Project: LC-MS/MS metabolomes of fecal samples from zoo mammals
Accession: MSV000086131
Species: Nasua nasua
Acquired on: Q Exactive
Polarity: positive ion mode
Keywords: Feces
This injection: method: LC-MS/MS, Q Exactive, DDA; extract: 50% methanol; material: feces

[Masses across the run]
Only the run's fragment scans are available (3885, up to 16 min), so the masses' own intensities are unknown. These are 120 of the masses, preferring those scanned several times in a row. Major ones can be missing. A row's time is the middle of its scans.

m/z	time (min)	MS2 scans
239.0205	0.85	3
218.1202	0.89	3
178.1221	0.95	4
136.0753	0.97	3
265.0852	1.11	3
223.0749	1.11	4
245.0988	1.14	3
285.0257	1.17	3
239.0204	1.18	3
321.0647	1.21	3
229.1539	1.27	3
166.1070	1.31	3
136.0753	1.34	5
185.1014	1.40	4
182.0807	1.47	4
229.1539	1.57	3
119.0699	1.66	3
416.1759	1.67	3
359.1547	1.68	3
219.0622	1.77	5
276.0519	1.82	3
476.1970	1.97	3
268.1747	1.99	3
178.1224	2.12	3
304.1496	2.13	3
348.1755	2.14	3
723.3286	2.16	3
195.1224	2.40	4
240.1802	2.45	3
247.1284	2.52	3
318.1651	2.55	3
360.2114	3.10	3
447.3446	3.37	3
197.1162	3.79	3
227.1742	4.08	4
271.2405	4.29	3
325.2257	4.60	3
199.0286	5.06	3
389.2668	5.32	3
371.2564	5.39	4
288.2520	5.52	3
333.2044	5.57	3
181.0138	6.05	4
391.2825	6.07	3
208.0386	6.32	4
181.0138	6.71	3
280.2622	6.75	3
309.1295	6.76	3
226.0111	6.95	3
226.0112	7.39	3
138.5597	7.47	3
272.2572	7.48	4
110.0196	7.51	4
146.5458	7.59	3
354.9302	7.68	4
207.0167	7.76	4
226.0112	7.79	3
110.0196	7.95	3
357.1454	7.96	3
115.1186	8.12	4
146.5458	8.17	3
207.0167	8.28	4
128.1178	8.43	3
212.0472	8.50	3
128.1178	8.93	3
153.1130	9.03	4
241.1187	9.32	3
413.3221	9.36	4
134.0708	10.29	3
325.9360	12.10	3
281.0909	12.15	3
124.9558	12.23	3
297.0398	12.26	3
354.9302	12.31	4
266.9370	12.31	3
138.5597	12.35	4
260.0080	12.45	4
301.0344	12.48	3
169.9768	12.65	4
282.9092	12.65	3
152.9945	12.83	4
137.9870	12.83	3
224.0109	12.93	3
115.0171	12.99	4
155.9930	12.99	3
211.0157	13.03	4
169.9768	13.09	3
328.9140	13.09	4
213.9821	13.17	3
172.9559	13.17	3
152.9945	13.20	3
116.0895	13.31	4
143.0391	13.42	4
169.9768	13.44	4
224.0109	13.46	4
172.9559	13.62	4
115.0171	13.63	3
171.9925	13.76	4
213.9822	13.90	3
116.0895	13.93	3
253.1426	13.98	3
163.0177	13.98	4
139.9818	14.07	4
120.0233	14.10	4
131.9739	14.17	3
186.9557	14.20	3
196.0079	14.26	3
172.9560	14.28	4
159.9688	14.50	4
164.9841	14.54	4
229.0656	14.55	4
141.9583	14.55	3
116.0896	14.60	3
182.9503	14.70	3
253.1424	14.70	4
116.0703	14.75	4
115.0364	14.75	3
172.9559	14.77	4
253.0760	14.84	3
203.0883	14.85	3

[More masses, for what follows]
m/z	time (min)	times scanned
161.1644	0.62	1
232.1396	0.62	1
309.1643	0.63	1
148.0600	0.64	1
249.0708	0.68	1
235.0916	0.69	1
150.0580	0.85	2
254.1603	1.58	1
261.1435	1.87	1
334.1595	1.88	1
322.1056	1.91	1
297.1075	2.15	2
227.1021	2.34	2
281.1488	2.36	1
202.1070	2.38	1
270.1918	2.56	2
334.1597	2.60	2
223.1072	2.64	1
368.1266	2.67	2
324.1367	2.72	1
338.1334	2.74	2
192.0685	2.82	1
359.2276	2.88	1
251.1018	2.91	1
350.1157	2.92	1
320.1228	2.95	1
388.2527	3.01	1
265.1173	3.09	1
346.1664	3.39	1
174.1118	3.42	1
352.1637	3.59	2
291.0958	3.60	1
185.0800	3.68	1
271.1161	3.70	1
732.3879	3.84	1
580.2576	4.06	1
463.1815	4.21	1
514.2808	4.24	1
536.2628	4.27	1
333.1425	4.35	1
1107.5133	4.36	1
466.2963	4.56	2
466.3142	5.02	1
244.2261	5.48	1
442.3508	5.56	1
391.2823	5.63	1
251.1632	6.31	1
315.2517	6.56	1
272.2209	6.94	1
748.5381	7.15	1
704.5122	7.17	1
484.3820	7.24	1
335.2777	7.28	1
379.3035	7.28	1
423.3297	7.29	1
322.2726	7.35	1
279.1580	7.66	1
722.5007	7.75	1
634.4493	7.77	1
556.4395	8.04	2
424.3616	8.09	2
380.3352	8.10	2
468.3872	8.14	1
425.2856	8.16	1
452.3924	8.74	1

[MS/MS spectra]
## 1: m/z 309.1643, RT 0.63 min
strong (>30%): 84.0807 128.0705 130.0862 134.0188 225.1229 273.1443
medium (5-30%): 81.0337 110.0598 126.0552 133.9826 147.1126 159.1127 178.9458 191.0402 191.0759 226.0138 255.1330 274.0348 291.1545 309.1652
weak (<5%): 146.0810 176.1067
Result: [M+H]+ of C12H24N2O7; best candidate, uncertain: fructosyl-lysine, NC(CCCCNCC(=O)C(O)C(O)C(O)CO)C(=O)O. Estimated probability 0.65. Class: Carboxylic acids and derivatives.
Ranked candidates for C12H24N2O7 [M+H]+:
  fructosyl-lysine, NC(CCCCNCC(=O)C(O)C(O)C(O)CO)C(=O)O: 0.65
  something else: 0.35
Assigned peaks:
  309.1652 precursor
  291.1545 C12H23N2O6+ (loss of H2O)
  273.1443 C12H21N2O5+ (loss of 2 H2O)
  255.1330 C12H19N2O4+ (loss of 3 H2O)
  225.1229 C11H17N2O3+
  176.1067 C11H14NO+
  159.1127 C7H15N2O2+
  147.1126 C6H15N2O2+
  146.0810 C6H12NO3+
  130.0862 C6H12NO2+
  128.0705 C6H10NO2+
  126.0552 C6H8NO2+
  110.0598 C6H8NO+
  84.0807 C5H10N+
  81.0337 C5H5O+

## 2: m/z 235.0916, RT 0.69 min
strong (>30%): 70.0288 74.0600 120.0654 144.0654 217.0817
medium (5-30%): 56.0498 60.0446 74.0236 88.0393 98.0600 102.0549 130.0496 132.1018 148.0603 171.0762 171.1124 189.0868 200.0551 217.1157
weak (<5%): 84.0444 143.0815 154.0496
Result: Tentatively beta-aspartyl-threonine, CC(O)C(NC(=O)CC(N)C(=O)O)C(=O)O or a related isomer (C8H14N2O6, [M+H]+). Estimated probability 0.51.
Ranked candidates for C8H14N2O6 [M+H]+:
  beta-aspartyl-threonine, CC(O)C(NC(=O)CC(N)C(=O)O)C(=O)O: 0.38
  aspartylthreonine, CC(O)C(NC(=O)C(N)CC(=O)O)C(=O)O: 0.09
  something else: 0.53
Assigned peaks:
  217.0817 C8H13N2O5+ (loss of H2O)
  200.0551 C8H10NO5+ (loss of H2O + NH3)
  189.0868 C7H13N2O4+ (loss of CH2O2)
  171.0762 C7H11N2O3+ (loss of CH2O2 + H2O)
  154.0496 C7H8NO3+
  148.0603 C5H10NO4+ (loss of C3H5NO2)
  144.0654 C6H10NO3+ (loss of C2H5NO3)
  143.0815 C6H11N2O2+ (loss of C2H4O4)
  132.1018 C6H14NO2+
  130.0496 C5H8NO3+
  120.0654 C4H10NO3+
  102.0549 C4H8NO2+
  98.0600 C5H8NO+
  88.0393 C3H6NO2+
  74.0600 C3H8NO+
  74.0236 C2H4NO2+
  70.0288 C3H4NO+
  60.0446 C2H6NO+
  56.0498 C3H6N+

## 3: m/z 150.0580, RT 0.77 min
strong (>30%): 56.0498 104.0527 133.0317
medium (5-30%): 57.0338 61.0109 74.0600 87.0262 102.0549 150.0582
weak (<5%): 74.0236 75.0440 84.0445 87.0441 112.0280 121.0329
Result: Methionine, C5H11NO2S, [M+H]+, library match (level 2). SMILES CSCCC(N)C(=O)O. Class: Organic acids and derivatives > Carboxylic acids and derivatives.
Assigned peaks:
  150.0582 precursor
  133.0317 C5H9O2S+ (loss of NH3)
  104.0527 C4H10NS+ (loss of CH2O2)
  102.0549 C4H8NO2+ (loss of CH4S)
  87.0262 C4H7S+ (loss of CH5NO2)
  84.0445 C4H6NO+
  74.0600 C3H8NO+ (loss of C2H4OS)
  74.0236 C2H4NO2+ (loss of C3H8S)
  61.0109 C2H5S+ (loss of C3H7NO2)
  56.0498 C3H6N+ (loss of C2H6O2S)

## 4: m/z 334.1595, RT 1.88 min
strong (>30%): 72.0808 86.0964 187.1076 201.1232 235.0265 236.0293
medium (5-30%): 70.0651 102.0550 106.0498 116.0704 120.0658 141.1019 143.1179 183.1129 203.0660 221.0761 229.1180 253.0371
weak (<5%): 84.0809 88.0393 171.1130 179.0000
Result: Tentatively Leu-Asp-Ser, CC(C)CC(N)C(=O)NC(CC(=O)O)C(=O)NC(CO)C(=O)O or a related isomer (C13H23N3O7, [M+H]+). Estimated probability 0.50.
Ranked candidates for C13H23N3O7 [M+H]+:
  Leu-Asp-Ser, CC(C)CC(N)C(=O)NC(CC(=O)O)C(=O)NC(CO)C(=O)O: 0.23
  something else: 0.77
Assigned peaks:
  229.1180 C10H17N2O4+
  221.0761 C7H13N2O6+
  203.0660 C7H11N2O5+
  201.1232 C9H17N2O3+
  187.1076 C8H15N2O3+
  183.1129 C9H15N2O2+
  171.1130 C8H15N2O2+
  143.1179 C7H15N2O+
  141.1019 C7H13N2O+
  120.0658 C4H10NO3+
  116.0704 C5H10NO2+
  106.0498 C3H8NO3+
  102.0550 C4H8NO2+
  86.0964 C5H12N+
  72.0808 C4H10N+
  70.0651 C4H8N+

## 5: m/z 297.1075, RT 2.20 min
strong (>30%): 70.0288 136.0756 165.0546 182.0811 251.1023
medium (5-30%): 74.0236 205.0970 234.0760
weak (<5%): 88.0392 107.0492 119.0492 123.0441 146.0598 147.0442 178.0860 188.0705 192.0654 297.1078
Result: [M+H]+ of C13H16N2O6; best candidate, uncertain: NC(CC(=O)NC(Cc1ccc(O)cc1)C(=O)O)C(=O)O. Estimated probability 0.62.
Ranked candidates for C13H16N2O6 [M+H]+:
  NC(CC(=O)NC(Cc1ccc(O)cc1)C(=O)O)C(=O)O: 0.62
  Aspartyltyrosine, NC(CC(=O)O)C(=O)NC(Cc1ccc(O)cc1)C(=O)O: 0.09
  something else: 0.29
Assigned peaks:
  297.1078 precursor
  251.1023 C12H15N2O4+ (loss of CH2O2)
  234.0760 C12H12NO4+ (loss of CH5NO2)
  205.0970 C11H13N2O2+ (loss of C2H4O4)
  182.0811 C9H12NO3+
  165.0546 C9H9O3+
  147.0442 C9H7O2+
  136.0756 C8H10NO+
  88.0392 C3H6NO2+
  74.0236 C2H4NO2+
  70.0288 C3H4NO+

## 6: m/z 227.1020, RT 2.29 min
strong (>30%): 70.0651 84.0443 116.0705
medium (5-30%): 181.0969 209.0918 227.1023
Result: Neutral formula C10H14N2O4 ([M+H]+); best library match PyroGlu-Pro, SMILES O=C1CCC(C(=O)N2CCCC2C(=O)O)N1.
Assigned peaks:
  227.1023 precursor
  209.0918 C10H13N2O3+ (loss of H2O)
  181.0969 C9H13N2O2+ (loss of CH2O2)
  116.0705 C5H10NO2+
  84.0443 C4H6NO+ (piece *C1CCC(=O)N1)
  70.0651 C4H8N+ pyrrolinium (proline/pyrrolidine immonium)

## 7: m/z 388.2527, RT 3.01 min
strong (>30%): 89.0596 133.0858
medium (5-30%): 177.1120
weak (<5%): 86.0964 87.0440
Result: [M+NH4]+ of C16H34O9: Octaethylene glycol, OCCOCCOCCOCCOCCOCCOCCOCCO. Estimated probability 0.91.
Ranked candidates for C16H34O9 [M+NH4]+:
  Octaethylene glycol, OCCOCCOCCOCCOCCOCCOCCOCCO: 0.91
  something else: 0.09
Assigned peaks:
  177.1120 C8H17O4+ (piece *CCOCCOCCOCCO)
  133.0858 C6H13O3+ (piece *CCOCCOCCO)
  89.0596 C4H9O2+ (piece *CCOCCO)

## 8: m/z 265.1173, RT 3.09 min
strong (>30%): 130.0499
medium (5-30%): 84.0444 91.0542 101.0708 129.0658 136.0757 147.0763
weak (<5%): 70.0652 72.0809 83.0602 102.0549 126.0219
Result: Level 2: Phenylacetylglutamine | C13H16N2O4 | [M+H]+ | N=C(O)CCC(N=C(O)Cc1ccccc1)C(=O)O. (Organic acids and derivatives > Carboxylic acids and derivatives).
Assigned peaks:
  147.0763 C5H11N2O3+
  136.0757 C8H10NO+ (piece *N=C(O)Cc1ccccc1)
  130.0499 C5H8NO3+ (piece *C(CCC(=N)O)C(=O)O)
  129.0658 C5H9N2O2+
  102.0549 C4H8NO2+
  101.0708 C4H9N2O+
  91.0542 C7H7+ benzyl/tropylium
  84.0444 C4H6NO+
  83.0602 C4H7N2+

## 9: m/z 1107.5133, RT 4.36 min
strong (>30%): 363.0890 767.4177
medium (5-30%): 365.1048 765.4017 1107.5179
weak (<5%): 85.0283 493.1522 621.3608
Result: Tentatively Capsianoside ii, C=CC(C)(CCC=C(C)CCC=C(C)CCC=C(C)COC1OC(C)C(O)C(OC2OC(COC3OC(C)C(O)C(O)C3O)C(O)C(O)C2O)C1O)OC1OC(CO)C(O)C(O)C1OC1OC(CO)C(O)C(O)C1O or a related isomer (C50H84O25, [M+Na]+). Estimated probability 0.62.
Assigned peaks:
  1107.5179 precursor
  365.1048 C12H22NaO11+
  363.0890 C12H20NaO11+

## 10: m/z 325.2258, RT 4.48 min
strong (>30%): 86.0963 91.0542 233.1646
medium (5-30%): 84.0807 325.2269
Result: [M]+ of Denatonium (C21H29N2O); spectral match. c1ccccc1C[N+](CC)(CC)CC(=O)Nc1c(C)cccc1C. (Carboxylic acids and derivatives).
Assigned peaks:
  325.2269 precursor
  233.1646 C14H21N2O+ (loss of C7H8)
  91.0542 C7H7+ benzyl/tropylium
  86.0963 C5H12N+
  84.0807 C5H10N+

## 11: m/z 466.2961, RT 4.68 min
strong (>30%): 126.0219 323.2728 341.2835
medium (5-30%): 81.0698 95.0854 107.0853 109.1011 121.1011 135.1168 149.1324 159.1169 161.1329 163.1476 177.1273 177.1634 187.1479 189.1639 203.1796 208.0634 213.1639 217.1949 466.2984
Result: [M+H-H2O]+, C26H45NO5S, C12(C)CCC(O)CC1CCC1C2CCC2(C)C(C(C)CCC(=O)NCCS(=O)(=O)O)CCC12, Taurolithocholic acid [level 2]. (Steroids and steroid derivatives).
Assigned peaks:
  466.2984 precursor
  341.2835 C24H37O+
  323.2728 C24H35+
  217.1949 C16H25+
  213.1639 C16H21+
  208.0634 C7H14NO4S+ (piece *C(C)CCC(=O)NCCS(=O)(=O)O)
  203.1796 C15H23+
  189.1639 C14H21+
  187.1479 C14H19+
  177.1634 C13H21+
  177.1273 C12H17O+
  163.1476 C12H19+
  161.1329 C12H17+
  159.1169 C12H15+
  149.1324 C11H17+
  135.1168 C10H15+
  126.0219 C2H8NO3S+
  121.1011 C9H13+
  109.1011 C8H13+
  107.0853 C8H11+
  95.0854 C7H11+
  81.0698 C6H9+

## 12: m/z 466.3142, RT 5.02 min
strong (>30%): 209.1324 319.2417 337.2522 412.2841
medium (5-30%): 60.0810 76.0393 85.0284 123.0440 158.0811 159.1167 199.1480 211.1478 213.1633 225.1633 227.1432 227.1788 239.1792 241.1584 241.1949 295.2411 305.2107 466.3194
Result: Neutral formula C26H43NO6 ([M+H]+); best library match glycocholic acid, SMILES CC(CCC(=O)NCC(=O)O)C1CCC2C3C(O)CC4CC(O)CCC4(C)C3CC(O)C12C.
Assigned peaks:
  466.3194 precursor
  412.2841 C26H38NO3+ (loss of 3 H2O)
  337.2522 C24H33O+
  319.2417 C24H31+
  241.1949 C18H25+
  239.1792 C18H23+
  227.1788 C17H23+
  227.1432 C16H19O+
  225.1633 C17H21+
  213.1633 C16H21+
  211.1478 C16H19+
  209.1324 C16H17+
  199.1480 C15H19+
  159.1167 C12H15+
  158.0811 C7H12NO3+ (piece *C(C)CCC(=O)NCC(=O)O)
  76.0393 C2H6NO2+

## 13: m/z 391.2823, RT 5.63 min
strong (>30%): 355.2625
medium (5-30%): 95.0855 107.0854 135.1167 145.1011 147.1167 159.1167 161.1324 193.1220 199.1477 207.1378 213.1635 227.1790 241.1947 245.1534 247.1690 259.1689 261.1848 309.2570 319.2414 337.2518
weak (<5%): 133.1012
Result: C24H40O5, seen as [M+H-H2O]+. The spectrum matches cholic acid, C1CC(C(C)CCC(=O)O)C2(C)C(O)CC3C(C(O)CC4CC(O)CCC43C)C12 (MSI level 2). The spectrum does not separate it from 1,3,12-Trihydroxycholan-24-oic acid (CC(CCC(=O)O)C1CCC2C3CCC4CC(O)CC(O)C4(C)C3CC(O)C12C).
Assigned peaks:
  355.2625 C24H35O2+ (loss of 2 H2O)
  337.2518 C24H33O+ (loss of 3 H2O)
  319.2414 C24H31+
  309.2570 C23H33+
  259.1689 C17H23O2+
  247.1690 C16H23O2+
  245.1534 C16H21O2+
  241.1947 C18H25+
  227.1790 C17H23+
  213.1635 C16H21+
  207.1378 C13H19O2+
  199.1477 C15H19+
  193.1220 C12H17O2+
  161.1324 C12H17+
  159.1167 C12H15+
  147.1167 C11H15+
  145.1011 C11H13+
  135.1167 C10H15+
  133.1012 C10H13+
  107.0854 C8H11+
  95.0855 C7H11+

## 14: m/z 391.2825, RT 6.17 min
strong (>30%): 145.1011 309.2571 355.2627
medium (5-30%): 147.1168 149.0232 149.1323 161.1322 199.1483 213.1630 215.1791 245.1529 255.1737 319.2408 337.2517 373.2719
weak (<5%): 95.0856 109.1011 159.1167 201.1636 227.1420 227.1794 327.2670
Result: Neutral formula C24H38O4 ([M+H]+); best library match 12-Ketolithocholic acid, SMILES CC(CCC(=O)O)C1CCC2C3CCC4CC(O)CCC4(C)C3CC(=O)C12C. Class: Lipids and lipid-like molecules > Steroids and steroid derivatives.
Assigned peaks:
  373.2719 C24H37O3+ (loss of H2O)
  355.2627 C24H35O2+ (loss of 2 H2O)
  337.2517 C24H33O+ (loss of 3 H2O)
  327.2670 C23H35O+ (loss of CH2O2 + H2O)
  319.2408 C24H31+
  309.2571 C23H33+
  245.1529 C16H21O2+
  227.1794 C17H23+
  215.1791 C16H23+
  213.1630 C16H21+
  201.1636 C15H21+
  199.1483 C15H19+
  161.1322 C12H17+
  159.1167 C12H15+
  149.1323 C11H17+
  147.1168 C11H15+
  145.1011 C11H13+
  109.1011 C8H13+
  95.0856 C7H11+

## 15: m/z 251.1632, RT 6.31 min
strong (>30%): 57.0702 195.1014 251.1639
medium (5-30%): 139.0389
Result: [M+H]+ of C15H22O3; best candidate, uncertain: 3,5-Di-Tert-Butyl-4-Hydroxybenzoic Acid, CC(C)(C)c1cc(C(=O)O)cc(C(C)(C)C)c1O. Estimated probability 0.55. Class: Benzene and substituted derivatives.
Ranked candidates for C15H22O3 [M+H]+:
  3,5-Di-Tert-Butyl-4-Hydroxybenzoic Acid, CC(C)(C)c1cc(C(=O)O)cc(C(C)(C)C)c1O: 0.55
  something else: 0.45
Assigned peaks:
  251.1639 precursor
  195.1014 C11H15O3+ (loss of C4H8)
  139.0389 C7H7O3+
  57.0702 C4H9+

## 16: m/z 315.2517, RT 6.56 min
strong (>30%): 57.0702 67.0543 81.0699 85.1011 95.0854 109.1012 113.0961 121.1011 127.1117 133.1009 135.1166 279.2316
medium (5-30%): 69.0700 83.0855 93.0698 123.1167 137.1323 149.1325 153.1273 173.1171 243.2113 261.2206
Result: A weak lead: FA 18:1;O2, C18H34O4, [M+H]+. Estimated probability 0.67.
Assigned peaks:
  279.2316 C18H31O2+ (loss of 2 H2O)
  261.2206 C18H29O+ (loss of 3 H2O)
  243.2113 C18H27+
  173.1171 C9H17O3+
  153.1273 C10H17O+
  149.1325 C11H17+
  137.1323 C10H17+
  135.1166 C10H15+
  133.1009 C10H13+
  127.1117 C8H15O+
  123.1167 C9H15+
  121.1011 C9H13+
  113.0961 C7H13O+
  109.1012 C8H13+
  95.0854 C7H11+
  93.0698 C7H9+
  85.1011 C6H13+
  83.0855 C6H11+
  81.0699 C6H9+
  69.0700 C5H9+
  67.0543 C5H7+
  57.0702 C4H9+

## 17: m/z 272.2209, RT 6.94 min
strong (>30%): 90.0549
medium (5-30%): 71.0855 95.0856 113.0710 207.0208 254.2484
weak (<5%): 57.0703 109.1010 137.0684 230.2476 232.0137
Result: A weak lead: FA 12:0 amide of alanine, C15H29NO3, [M+H]+. Estimated probability 0.92.
Assigned peaks:
  95.0856 C7H11+
  90.0549 C3H8NO2+
  71.0855 C5H11+

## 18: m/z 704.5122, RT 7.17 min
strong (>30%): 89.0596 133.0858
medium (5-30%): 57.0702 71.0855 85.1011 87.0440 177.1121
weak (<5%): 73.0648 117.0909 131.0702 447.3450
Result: Tentatively CCCCCCCCCCOCCOCCOCCOCCOCCOCCOCCOCCOCCOCCOCCOCCO or a related isomer (C34H70O13, [M+NH4]+). Estimated probability 0.58. Class: Organooxygen compounds.
Assigned peaks:
  177.1121 C8H17O4+
  133.0858 C6H13O3+
  117.0909 C6H13O2+
  89.0596 C4H9O2+
  87.0440 C4H7O2+
  85.1011 C6H13+
  73.0648 C4H9O+
  71.0855 C5H11+
  57.0702 C4H9+

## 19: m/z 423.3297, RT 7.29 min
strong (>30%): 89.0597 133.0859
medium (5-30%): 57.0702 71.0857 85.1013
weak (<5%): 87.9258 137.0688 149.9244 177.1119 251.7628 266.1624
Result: Tentatively CCCCCCCCCCOCCOCCOCCOCCOCCOCCO or a related isomer (C22H46O7, [M+H]+). Estimated probability 0.59.
Assigned peaks:
  133.0859 C6H13O3+
  89.0597 C4H9O2+
  85.1013 C6H13+
  71.0857 C5H11+
  57.0702 C4H9+

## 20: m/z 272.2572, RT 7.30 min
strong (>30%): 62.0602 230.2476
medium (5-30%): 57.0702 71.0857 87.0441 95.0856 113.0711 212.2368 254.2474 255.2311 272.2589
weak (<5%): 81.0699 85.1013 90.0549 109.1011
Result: N-acylethanolamine; NAE 14:0; C16H33NO2; [M+H]+.
Assigned peaks:
  272.2589 precursor
  255.2311 C16H31O2+ (loss of NH3)
  254.2474 C16H32NO+ (loss of H2O)
  230.2476 C14H32NO+ (loss of C2H2O)
  212.2368 C14H30N+ (loss of C2H4O2)
  95.0856 C7H11+
  87.0441 C4H7O2+
  81.0699 C6H9+
  71.0857 C5H11+
  62.0602 C2H8NO+
  57.0702 C4H9+

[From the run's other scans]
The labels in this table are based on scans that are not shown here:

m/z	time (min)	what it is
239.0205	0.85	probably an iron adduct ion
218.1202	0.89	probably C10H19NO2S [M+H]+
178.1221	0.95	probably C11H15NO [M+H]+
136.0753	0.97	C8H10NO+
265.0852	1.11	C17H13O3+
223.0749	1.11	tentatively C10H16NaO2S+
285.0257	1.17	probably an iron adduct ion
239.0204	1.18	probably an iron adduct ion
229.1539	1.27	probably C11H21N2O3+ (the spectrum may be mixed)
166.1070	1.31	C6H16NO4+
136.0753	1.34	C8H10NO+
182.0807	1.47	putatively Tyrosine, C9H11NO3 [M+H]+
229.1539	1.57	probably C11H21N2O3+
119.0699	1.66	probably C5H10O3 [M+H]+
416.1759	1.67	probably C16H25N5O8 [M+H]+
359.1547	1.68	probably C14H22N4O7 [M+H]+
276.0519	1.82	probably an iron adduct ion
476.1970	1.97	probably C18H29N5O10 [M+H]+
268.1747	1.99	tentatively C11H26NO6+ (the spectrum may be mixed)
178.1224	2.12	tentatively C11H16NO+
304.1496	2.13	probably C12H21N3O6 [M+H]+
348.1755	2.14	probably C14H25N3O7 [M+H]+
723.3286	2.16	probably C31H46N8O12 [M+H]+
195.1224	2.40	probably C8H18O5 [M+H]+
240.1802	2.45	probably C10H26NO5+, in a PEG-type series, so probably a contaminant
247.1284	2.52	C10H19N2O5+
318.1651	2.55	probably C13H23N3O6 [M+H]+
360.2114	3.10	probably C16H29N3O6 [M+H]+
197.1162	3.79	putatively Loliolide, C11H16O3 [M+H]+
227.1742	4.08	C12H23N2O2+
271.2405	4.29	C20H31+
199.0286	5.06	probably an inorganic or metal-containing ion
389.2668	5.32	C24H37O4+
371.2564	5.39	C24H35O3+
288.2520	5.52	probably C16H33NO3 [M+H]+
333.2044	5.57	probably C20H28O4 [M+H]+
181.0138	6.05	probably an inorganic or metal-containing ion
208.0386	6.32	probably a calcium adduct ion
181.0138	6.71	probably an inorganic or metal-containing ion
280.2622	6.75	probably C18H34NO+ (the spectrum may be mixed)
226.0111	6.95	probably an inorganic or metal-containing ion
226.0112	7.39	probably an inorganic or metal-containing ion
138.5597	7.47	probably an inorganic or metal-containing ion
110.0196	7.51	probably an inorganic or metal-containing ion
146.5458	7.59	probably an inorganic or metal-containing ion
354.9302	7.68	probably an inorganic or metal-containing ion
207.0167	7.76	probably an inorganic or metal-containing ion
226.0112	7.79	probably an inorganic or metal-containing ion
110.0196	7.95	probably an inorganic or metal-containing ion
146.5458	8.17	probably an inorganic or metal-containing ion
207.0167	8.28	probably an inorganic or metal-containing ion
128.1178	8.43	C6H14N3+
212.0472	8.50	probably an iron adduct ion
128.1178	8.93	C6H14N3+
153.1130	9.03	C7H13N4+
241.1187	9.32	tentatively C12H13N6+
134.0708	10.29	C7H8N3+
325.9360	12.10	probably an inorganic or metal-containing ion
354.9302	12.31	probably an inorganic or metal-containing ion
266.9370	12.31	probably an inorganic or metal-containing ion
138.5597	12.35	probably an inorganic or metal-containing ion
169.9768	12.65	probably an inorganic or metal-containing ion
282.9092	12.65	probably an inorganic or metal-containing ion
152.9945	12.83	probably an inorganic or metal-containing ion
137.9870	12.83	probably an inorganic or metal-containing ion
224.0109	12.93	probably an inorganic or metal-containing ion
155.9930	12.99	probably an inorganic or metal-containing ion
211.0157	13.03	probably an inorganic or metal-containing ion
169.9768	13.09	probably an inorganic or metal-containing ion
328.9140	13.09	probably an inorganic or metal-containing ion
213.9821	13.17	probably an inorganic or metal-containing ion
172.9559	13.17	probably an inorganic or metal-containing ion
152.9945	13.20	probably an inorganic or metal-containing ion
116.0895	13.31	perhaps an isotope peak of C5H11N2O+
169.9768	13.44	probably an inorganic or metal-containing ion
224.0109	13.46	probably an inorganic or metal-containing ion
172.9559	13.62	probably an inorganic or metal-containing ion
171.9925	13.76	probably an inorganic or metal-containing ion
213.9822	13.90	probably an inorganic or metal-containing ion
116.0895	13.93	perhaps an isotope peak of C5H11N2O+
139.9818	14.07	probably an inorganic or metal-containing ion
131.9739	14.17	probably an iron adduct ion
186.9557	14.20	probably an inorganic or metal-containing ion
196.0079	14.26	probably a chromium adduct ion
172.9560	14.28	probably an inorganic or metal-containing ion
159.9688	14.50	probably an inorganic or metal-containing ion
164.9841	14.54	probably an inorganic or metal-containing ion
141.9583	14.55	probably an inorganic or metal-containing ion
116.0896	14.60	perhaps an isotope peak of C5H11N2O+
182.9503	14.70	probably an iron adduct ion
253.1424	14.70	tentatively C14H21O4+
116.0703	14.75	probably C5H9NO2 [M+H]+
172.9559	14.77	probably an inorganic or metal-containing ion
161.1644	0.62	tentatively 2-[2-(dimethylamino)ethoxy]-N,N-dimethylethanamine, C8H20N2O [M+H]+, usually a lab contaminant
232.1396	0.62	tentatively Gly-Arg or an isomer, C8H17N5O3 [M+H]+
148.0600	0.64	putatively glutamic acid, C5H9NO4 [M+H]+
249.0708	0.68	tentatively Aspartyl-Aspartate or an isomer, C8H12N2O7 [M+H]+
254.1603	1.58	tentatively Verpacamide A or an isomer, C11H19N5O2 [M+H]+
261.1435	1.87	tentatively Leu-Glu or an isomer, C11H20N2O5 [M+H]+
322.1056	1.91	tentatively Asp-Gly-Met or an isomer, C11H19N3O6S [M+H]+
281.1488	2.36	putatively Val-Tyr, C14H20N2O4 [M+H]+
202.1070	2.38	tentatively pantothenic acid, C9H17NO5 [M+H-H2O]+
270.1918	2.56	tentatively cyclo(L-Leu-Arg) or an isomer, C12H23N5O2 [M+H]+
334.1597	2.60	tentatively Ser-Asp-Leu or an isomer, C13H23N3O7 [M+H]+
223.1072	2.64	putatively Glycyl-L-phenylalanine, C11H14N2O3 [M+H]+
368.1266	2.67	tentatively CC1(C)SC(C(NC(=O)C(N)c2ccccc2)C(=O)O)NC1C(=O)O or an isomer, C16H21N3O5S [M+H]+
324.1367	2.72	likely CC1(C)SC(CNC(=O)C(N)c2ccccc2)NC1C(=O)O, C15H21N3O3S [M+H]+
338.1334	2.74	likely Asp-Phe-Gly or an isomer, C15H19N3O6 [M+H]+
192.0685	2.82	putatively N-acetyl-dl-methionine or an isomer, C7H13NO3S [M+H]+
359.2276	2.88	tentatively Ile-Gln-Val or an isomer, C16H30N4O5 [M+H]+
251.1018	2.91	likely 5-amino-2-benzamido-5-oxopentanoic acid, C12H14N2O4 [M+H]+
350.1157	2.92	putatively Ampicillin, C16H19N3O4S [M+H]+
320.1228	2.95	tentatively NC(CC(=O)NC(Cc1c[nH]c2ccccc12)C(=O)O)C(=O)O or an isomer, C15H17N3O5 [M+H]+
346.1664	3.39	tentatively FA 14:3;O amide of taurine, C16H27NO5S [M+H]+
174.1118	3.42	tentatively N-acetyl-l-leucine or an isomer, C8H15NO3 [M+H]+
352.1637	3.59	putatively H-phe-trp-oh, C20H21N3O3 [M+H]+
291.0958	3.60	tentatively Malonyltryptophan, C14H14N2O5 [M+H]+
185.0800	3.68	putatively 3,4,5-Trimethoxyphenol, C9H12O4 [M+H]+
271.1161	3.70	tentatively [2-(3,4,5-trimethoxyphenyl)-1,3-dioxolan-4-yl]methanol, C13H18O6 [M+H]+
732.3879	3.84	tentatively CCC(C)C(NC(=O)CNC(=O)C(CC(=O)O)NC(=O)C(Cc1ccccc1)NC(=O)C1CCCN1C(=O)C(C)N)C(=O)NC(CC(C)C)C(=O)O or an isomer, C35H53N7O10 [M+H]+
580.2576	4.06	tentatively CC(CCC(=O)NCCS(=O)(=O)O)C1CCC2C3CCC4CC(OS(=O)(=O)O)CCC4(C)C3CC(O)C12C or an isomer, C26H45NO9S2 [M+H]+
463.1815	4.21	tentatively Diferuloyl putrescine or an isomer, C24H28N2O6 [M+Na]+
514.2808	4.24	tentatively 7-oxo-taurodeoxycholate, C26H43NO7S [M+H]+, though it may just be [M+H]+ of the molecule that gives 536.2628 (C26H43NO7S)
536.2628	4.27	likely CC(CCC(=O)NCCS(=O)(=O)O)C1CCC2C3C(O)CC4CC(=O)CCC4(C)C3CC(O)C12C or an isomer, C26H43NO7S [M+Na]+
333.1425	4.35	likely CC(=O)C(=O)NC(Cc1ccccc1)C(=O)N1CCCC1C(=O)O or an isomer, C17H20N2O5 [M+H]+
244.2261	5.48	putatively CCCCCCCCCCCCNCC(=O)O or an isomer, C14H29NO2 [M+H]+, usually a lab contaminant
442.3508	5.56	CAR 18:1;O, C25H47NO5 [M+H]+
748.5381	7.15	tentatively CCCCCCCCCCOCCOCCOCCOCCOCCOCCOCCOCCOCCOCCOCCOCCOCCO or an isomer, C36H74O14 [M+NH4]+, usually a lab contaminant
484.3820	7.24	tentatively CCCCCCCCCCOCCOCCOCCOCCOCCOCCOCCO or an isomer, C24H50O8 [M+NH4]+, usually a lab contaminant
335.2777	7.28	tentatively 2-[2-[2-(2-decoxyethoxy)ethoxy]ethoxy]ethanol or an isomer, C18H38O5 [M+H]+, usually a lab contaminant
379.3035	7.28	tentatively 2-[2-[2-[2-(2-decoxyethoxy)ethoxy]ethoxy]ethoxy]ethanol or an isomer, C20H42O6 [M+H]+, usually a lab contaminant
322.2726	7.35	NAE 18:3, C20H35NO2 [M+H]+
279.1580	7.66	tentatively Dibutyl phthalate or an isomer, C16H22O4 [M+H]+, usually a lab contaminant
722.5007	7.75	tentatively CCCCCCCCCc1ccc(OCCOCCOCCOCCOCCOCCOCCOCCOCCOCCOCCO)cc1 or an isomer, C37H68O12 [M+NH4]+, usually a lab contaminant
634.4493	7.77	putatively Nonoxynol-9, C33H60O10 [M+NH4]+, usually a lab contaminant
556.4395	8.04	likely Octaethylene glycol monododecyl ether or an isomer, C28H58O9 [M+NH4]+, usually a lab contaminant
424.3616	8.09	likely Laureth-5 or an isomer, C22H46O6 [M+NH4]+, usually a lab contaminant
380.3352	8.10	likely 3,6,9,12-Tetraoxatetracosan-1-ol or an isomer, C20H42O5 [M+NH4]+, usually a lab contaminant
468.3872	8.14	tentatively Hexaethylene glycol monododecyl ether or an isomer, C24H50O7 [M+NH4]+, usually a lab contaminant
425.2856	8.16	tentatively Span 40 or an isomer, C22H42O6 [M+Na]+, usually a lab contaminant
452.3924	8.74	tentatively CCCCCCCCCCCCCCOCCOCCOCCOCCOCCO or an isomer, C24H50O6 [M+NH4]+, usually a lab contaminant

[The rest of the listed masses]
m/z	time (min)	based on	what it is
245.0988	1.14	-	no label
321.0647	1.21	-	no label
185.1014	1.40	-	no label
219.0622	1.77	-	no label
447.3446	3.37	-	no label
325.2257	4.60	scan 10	putatively Denatonium, C21H29N2O [M]+, usually a lab contaminant
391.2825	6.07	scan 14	putatively 12-Ketolithocholic acid, C24H38O4 [M+H]+
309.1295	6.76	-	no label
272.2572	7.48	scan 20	NAE 14:0, C16H33NO2 [M+H]+
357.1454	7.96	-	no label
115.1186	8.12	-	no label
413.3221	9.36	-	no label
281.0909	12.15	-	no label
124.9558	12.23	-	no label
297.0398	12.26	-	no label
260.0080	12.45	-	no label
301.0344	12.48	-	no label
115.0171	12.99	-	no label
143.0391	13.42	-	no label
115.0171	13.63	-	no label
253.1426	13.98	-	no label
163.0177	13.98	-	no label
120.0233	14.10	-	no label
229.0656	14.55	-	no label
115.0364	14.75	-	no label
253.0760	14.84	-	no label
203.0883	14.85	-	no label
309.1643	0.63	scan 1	tentatively fructosyl-lysine, C12H24N2O7 [M+H]+
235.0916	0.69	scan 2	tentatively beta-aspartyl-threonine or an isomer, C8H14N2O6 [M+H]+
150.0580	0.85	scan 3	putatively Methionine, C5H11NO2S [M+H]+
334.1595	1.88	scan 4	tentatively Leu-Asp-Ser or an isomer, C13H23N3O7 [M+H]+
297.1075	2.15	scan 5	tentatively NC(CC(=O)NC(Cc1ccc(O)cc1)C(=O)O)C(=O)O, C13H16N2O6 [M+H]+
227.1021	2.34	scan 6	putatively PyroGlu-Pro, C10H14N2O4 [M+H]+
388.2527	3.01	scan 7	Octaethylene glycol, C16H34O9 [M+NH4]+, usually a lab contaminant
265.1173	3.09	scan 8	putatively Phenylacetylglutamine, C13H16N2O4 [M+H]+
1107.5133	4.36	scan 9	tentatively Capsianoside ii or an isomer, C50H84O25 [M+Na]+
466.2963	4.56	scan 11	putatively Taurolithocholic acid, C26H45NO5S [M+H-H2O]+
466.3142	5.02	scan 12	putatively glycocholic acid, C26H43NO6 [M+H]+
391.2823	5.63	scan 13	putatively cholic acid or an isomer, C24H40O5 [M+H-H2O]+
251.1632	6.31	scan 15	tentatively 3,5-Di-Tert-Butyl-4-Hydroxybenzoic Acid, C15H22O3 [M+H]+, usually a lab contaminant
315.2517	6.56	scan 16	tentatively FA 18:1;O2, C18H34O4 [M+H]+
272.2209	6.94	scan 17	tentatively FA 12:0 amide of alanine, C15H29NO3 [M+H]+
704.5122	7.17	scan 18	tentatively CCCCCCCCCCOCCOCCOCCOCCOCCOCCOCCOCCOCCOCCOCCOCCO or an isomer, C34H70O13 [M+NH4]+, usually a lab contaminant
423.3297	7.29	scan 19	tentatively CCCCCCCCCCOCCOCCOCCOCCOCCOCCO or an isomer, C22H46O7 [M+H]+, usually a lab contaminant

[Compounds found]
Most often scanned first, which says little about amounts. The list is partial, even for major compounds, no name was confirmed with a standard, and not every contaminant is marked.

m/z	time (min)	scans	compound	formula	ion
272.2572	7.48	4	NAE 14:0	C16H33NO2	[M+H]+
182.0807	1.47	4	putatively Tyrosine	C9H11NO3	[M+H]+
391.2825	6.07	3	putatively 12-Ketolithocholic acid	C24H38O4	[M+H]+
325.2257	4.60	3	putatively Denatonium, usually a lab contaminant	C21H29N2O	[M]+
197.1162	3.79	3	putatively Loliolide	C11H16O3	[M+H]+
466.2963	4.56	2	putatively Taurolithocholic acid	C26H45NO5S	[M+H-H2O]+
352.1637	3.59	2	putatively H-phe-trp-oh	C20H21N3O3	[M+H]+
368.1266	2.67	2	tentatively CC1(C)SC(C(NC(=O)C(N)c2ccccc2)C(=O)O)NC1C(=O)O or an isomer	C16H21N3O5S	[M+H]+
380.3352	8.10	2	likely 3,6,9,12-Tetraoxatetracosan-1-ol or an isomer, usually a lab contaminant	C20H42O5	[M+NH4]+
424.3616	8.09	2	likely Laureth-5 or an isomer, usually a lab contaminant	C22H46O6	[M+NH4]+
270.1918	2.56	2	tentatively cyclo(L-Leu-Arg) or an isomer	C12H23N5O2	[M+H]+
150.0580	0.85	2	putatively Methionine	C5H11NO2S	[M+H]+
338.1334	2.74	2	likely Asp-Phe-Gly or an isomer	C15H19N3O6	[M+H]+
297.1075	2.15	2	tentatively NC(CC(=O)NC(Cc1ccc(O)cc1)C(=O)O)C(=O)O	C13H16N2O6	[M+H]+
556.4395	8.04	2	likely Octaethylene glycol monododecyl ether or an isomer, usually a lab contaminant	C28H58O9	[M+NH4]+
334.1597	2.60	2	tentatively Ser-Asp-Leu or an isomer	C13H23N3O7	[M+H]+
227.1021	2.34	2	putatively PyroGlu-Pro	C10H14N2O4	[M+H]+
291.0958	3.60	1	tentatively Malonyltryptophan	C14H14N2O5	[M+H]+
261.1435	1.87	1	tentatively Leu-Glu or an isomer	C11H20N2O5	[M+H]+
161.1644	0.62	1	tentatively 2-[2-(dimethylamino)ethoxy]-N,N-dimethylethanamine, usually a lab contaminant	C8H20N2O	[M+H]+
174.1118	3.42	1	tentatively N-acetyl-l-leucine or an isomer	C8H15NO3	[M+H]+
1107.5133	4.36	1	tentatively Capsianoside ii or an isomer	C50H84O25	[M+Na]+
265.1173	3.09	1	putatively Phenylacetylglutamine	C13H16N2O4	[M+H]+
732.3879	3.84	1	tentatively CCC(C)C(NC(=O)CNC(=O)C(CC(=O)O)NC(=O)C(Cc1ccccc1)NC(=O)C1CCCN1C(=O)C(C)N)C(=O)NC(CC(C)C)C(=O)O or an isomer	C35H53N7O10	[M+H]+
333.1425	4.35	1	likely CC(=O)C(=O)NC(Cc1ccccc1)C(=O)N1CCCC1C(=O)O or an isomer	C17H20N2O5	[M+H]+
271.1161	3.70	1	tentatively [2-(3,4,5-trimethoxyphenyl)-1,3-dioxolan-4-yl]methanol	C13H18O6	[M+H]+
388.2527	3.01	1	Octaethylene glycol, usually a lab contaminant	C16H34O9	[M+NH4]+
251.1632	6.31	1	tentatively 3,5-Di-Tert-Butyl-4-Hydroxybenzoic Acid, usually a lab contaminant	C15H22O3	[M+H]+
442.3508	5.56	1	CAR 18:1;O	C25H47NO5	[M+H]+
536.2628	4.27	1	likely CC(CCC(=O)NCCS(=O)(=O)O)C1CCC2C3C(O)CC4CC(=O)CCC4(C)C3CC(O)C12C or an isomer	C26H43NO7S	[M+Na]+
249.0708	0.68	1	tentatively Aspartyl-Aspartate or an isomer	C8H12N2O7	[M+H]+
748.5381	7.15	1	tentatively CCCCCCCCCCOCCOCCOCCOCCOCCOCCOCCOCCOCCOCCOCCOCCOCCO or an isomer, usually a lab contaminant	C36H74O14	[M+NH4]+
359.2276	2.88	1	tentatively Ile-Gln-Val or an isomer	C16H30N4O5	[M+H]+
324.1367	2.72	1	likely CC1(C)SC(CNC(=O)C(N)c2ccccc2)NC1C(=O)O	C15H21N3O3S	[M+H]+
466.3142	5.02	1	putatively glycocholic acid	C26H43NO6	[M+H]+
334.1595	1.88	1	tentatively Leu-Asp-Ser or an isomer	C13H23N3O7	[M+H]+
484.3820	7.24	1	tentatively CCCCCCCCCCOCCOCCOCCOCCOCCOCCOCCO or an isomer, usually a lab contaminant	C24H50O8	[M+NH4]+
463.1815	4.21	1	tentatively Diferuloyl putrescine or an isomer	C24H28N2O6	[M+Na]+
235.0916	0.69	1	tentatively beta-aspartyl-threonine or an isomer	C8H14N2O6	[M+H]+
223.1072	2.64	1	putatively Glycyl-L-phenylalanine	C11H14N2O3	[M+H]+
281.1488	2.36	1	putatively Val-Tyr	C14H20N2O4	[M+H]+
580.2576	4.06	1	tentatively CC(CCC(=O)NCCS(=O)(=O)O)C1CCC2C3CCC4CC(OS(=O)(=O)O)CCC4(C)C3CC(O)C12C or an isomer	C26H45NO9S2	[M+H]+
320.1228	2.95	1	tentatively NC(CC(=O)NC(Cc1c[nH]c2ccccc12)C(=O)O)C(=O)O or an isomer	C15H17N3O5	[M+H]+
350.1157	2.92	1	putatively Ampicillin	C16H19N3O4S	[M+H]+
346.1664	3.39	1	tentatively FA 14:3;O amide of taurine	C16H27NO5S	[M+H]+
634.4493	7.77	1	putatively Nonoxynol-9, usually a lab contaminant	C33H60O10	[M+NH4]+
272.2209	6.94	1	tentatively FA 12:0 amide of alanine	C15H29NO3	[M+H]+
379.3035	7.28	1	tentatively 2-[2-[2-[2-(2-decoxyethoxy)ethoxy]ethoxy]ethoxy]ethanol or an isomer, usually a lab contaminant	C20H42O6	[M+H]+
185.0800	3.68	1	putatively 3,4,5-Trimethoxyphenol	C9H12O4	[M+H]+
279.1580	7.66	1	tentatively Dibutyl phthalate or an isomer, usually a lab contaminant	C16H22O4	[M+H]+
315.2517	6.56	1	tentatively FA 18:1;O2	C18H34O4	[M+H]+
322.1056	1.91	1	tentatively Asp-Gly-Met or an isomer	C11H19N3O6S	[M+H]+
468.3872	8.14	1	tentatively Hexaethylene glycol monododecyl ether or an isomer, usually a lab contaminant	C24H50O7	[M+NH4]+
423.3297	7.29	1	tentatively CCCCCCCCCCOCCOCCOCCOCCOCCOCCO or an isomer, usually a lab contaminant	C22H46O7	[M+H]+
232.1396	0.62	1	tentatively Gly-Arg or an isomer	C8H17N5O3	[M+H]+
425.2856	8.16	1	tentatively Span 40 or an isomer, usually a lab contaminant	C22H42O6	[M+Na]+
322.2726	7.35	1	NAE 18:3	C20H35NO2	[M+H]+
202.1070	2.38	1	tentatively pantothenic acid	C9H17NO5	[M+H-H2O]+
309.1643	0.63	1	tentatively fructosyl-lysine	C12H24N2O7	[M+H]+
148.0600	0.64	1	putatively glutamic acid	C5H9NO4	[M+H]+
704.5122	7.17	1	tentatively CCCCCCCCCCOCCOCCOCCOCCOCCOCCOCCOCCOCCOCCOCCOCCO or an isomer, usually a lab contaminant	C34H70O13	[M+NH4]+
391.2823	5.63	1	putatively cholic acid or an isomer	C24H40O5	[M+H-H2O]+
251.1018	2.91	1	likely 5-amino-2-benzamido-5-oxopentanoic acid	C12H14N2O4	[M+H]+
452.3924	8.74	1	tentatively CCCCCCCCCCCCCCOCCOCCOCCOCCOCCO or an isomer, usually a lab contaminant	C24H50O6	[M+NH4]+
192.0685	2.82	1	putatively N-acetyl-dl-methionine or an isomer	C7H13NO3S	[M+H]+
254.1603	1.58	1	tentatively Verpacamide A or an isomer	C11H19N5O2	[M+H]+
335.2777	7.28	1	tentatively 2-[2-[2-(2-decoxyethoxy)ethoxy]ethoxy]ethanol or an isomer, usually a lab contaminant	C18H38O5	[M+H]+
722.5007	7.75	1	tentatively CCCCCCCCCc1ccc(OCCOCCOCCOCCOCCOCCOCCOCCOCCOCCOCCO)cc1 or an isomer, usually a lab contaminant	C37H68O12	[M+NH4]+
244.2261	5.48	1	putatively CCCCCCCCCCCCNCC(=O)O or an isomer, usually a lab contaminant	C14H29NO2	[M+H]+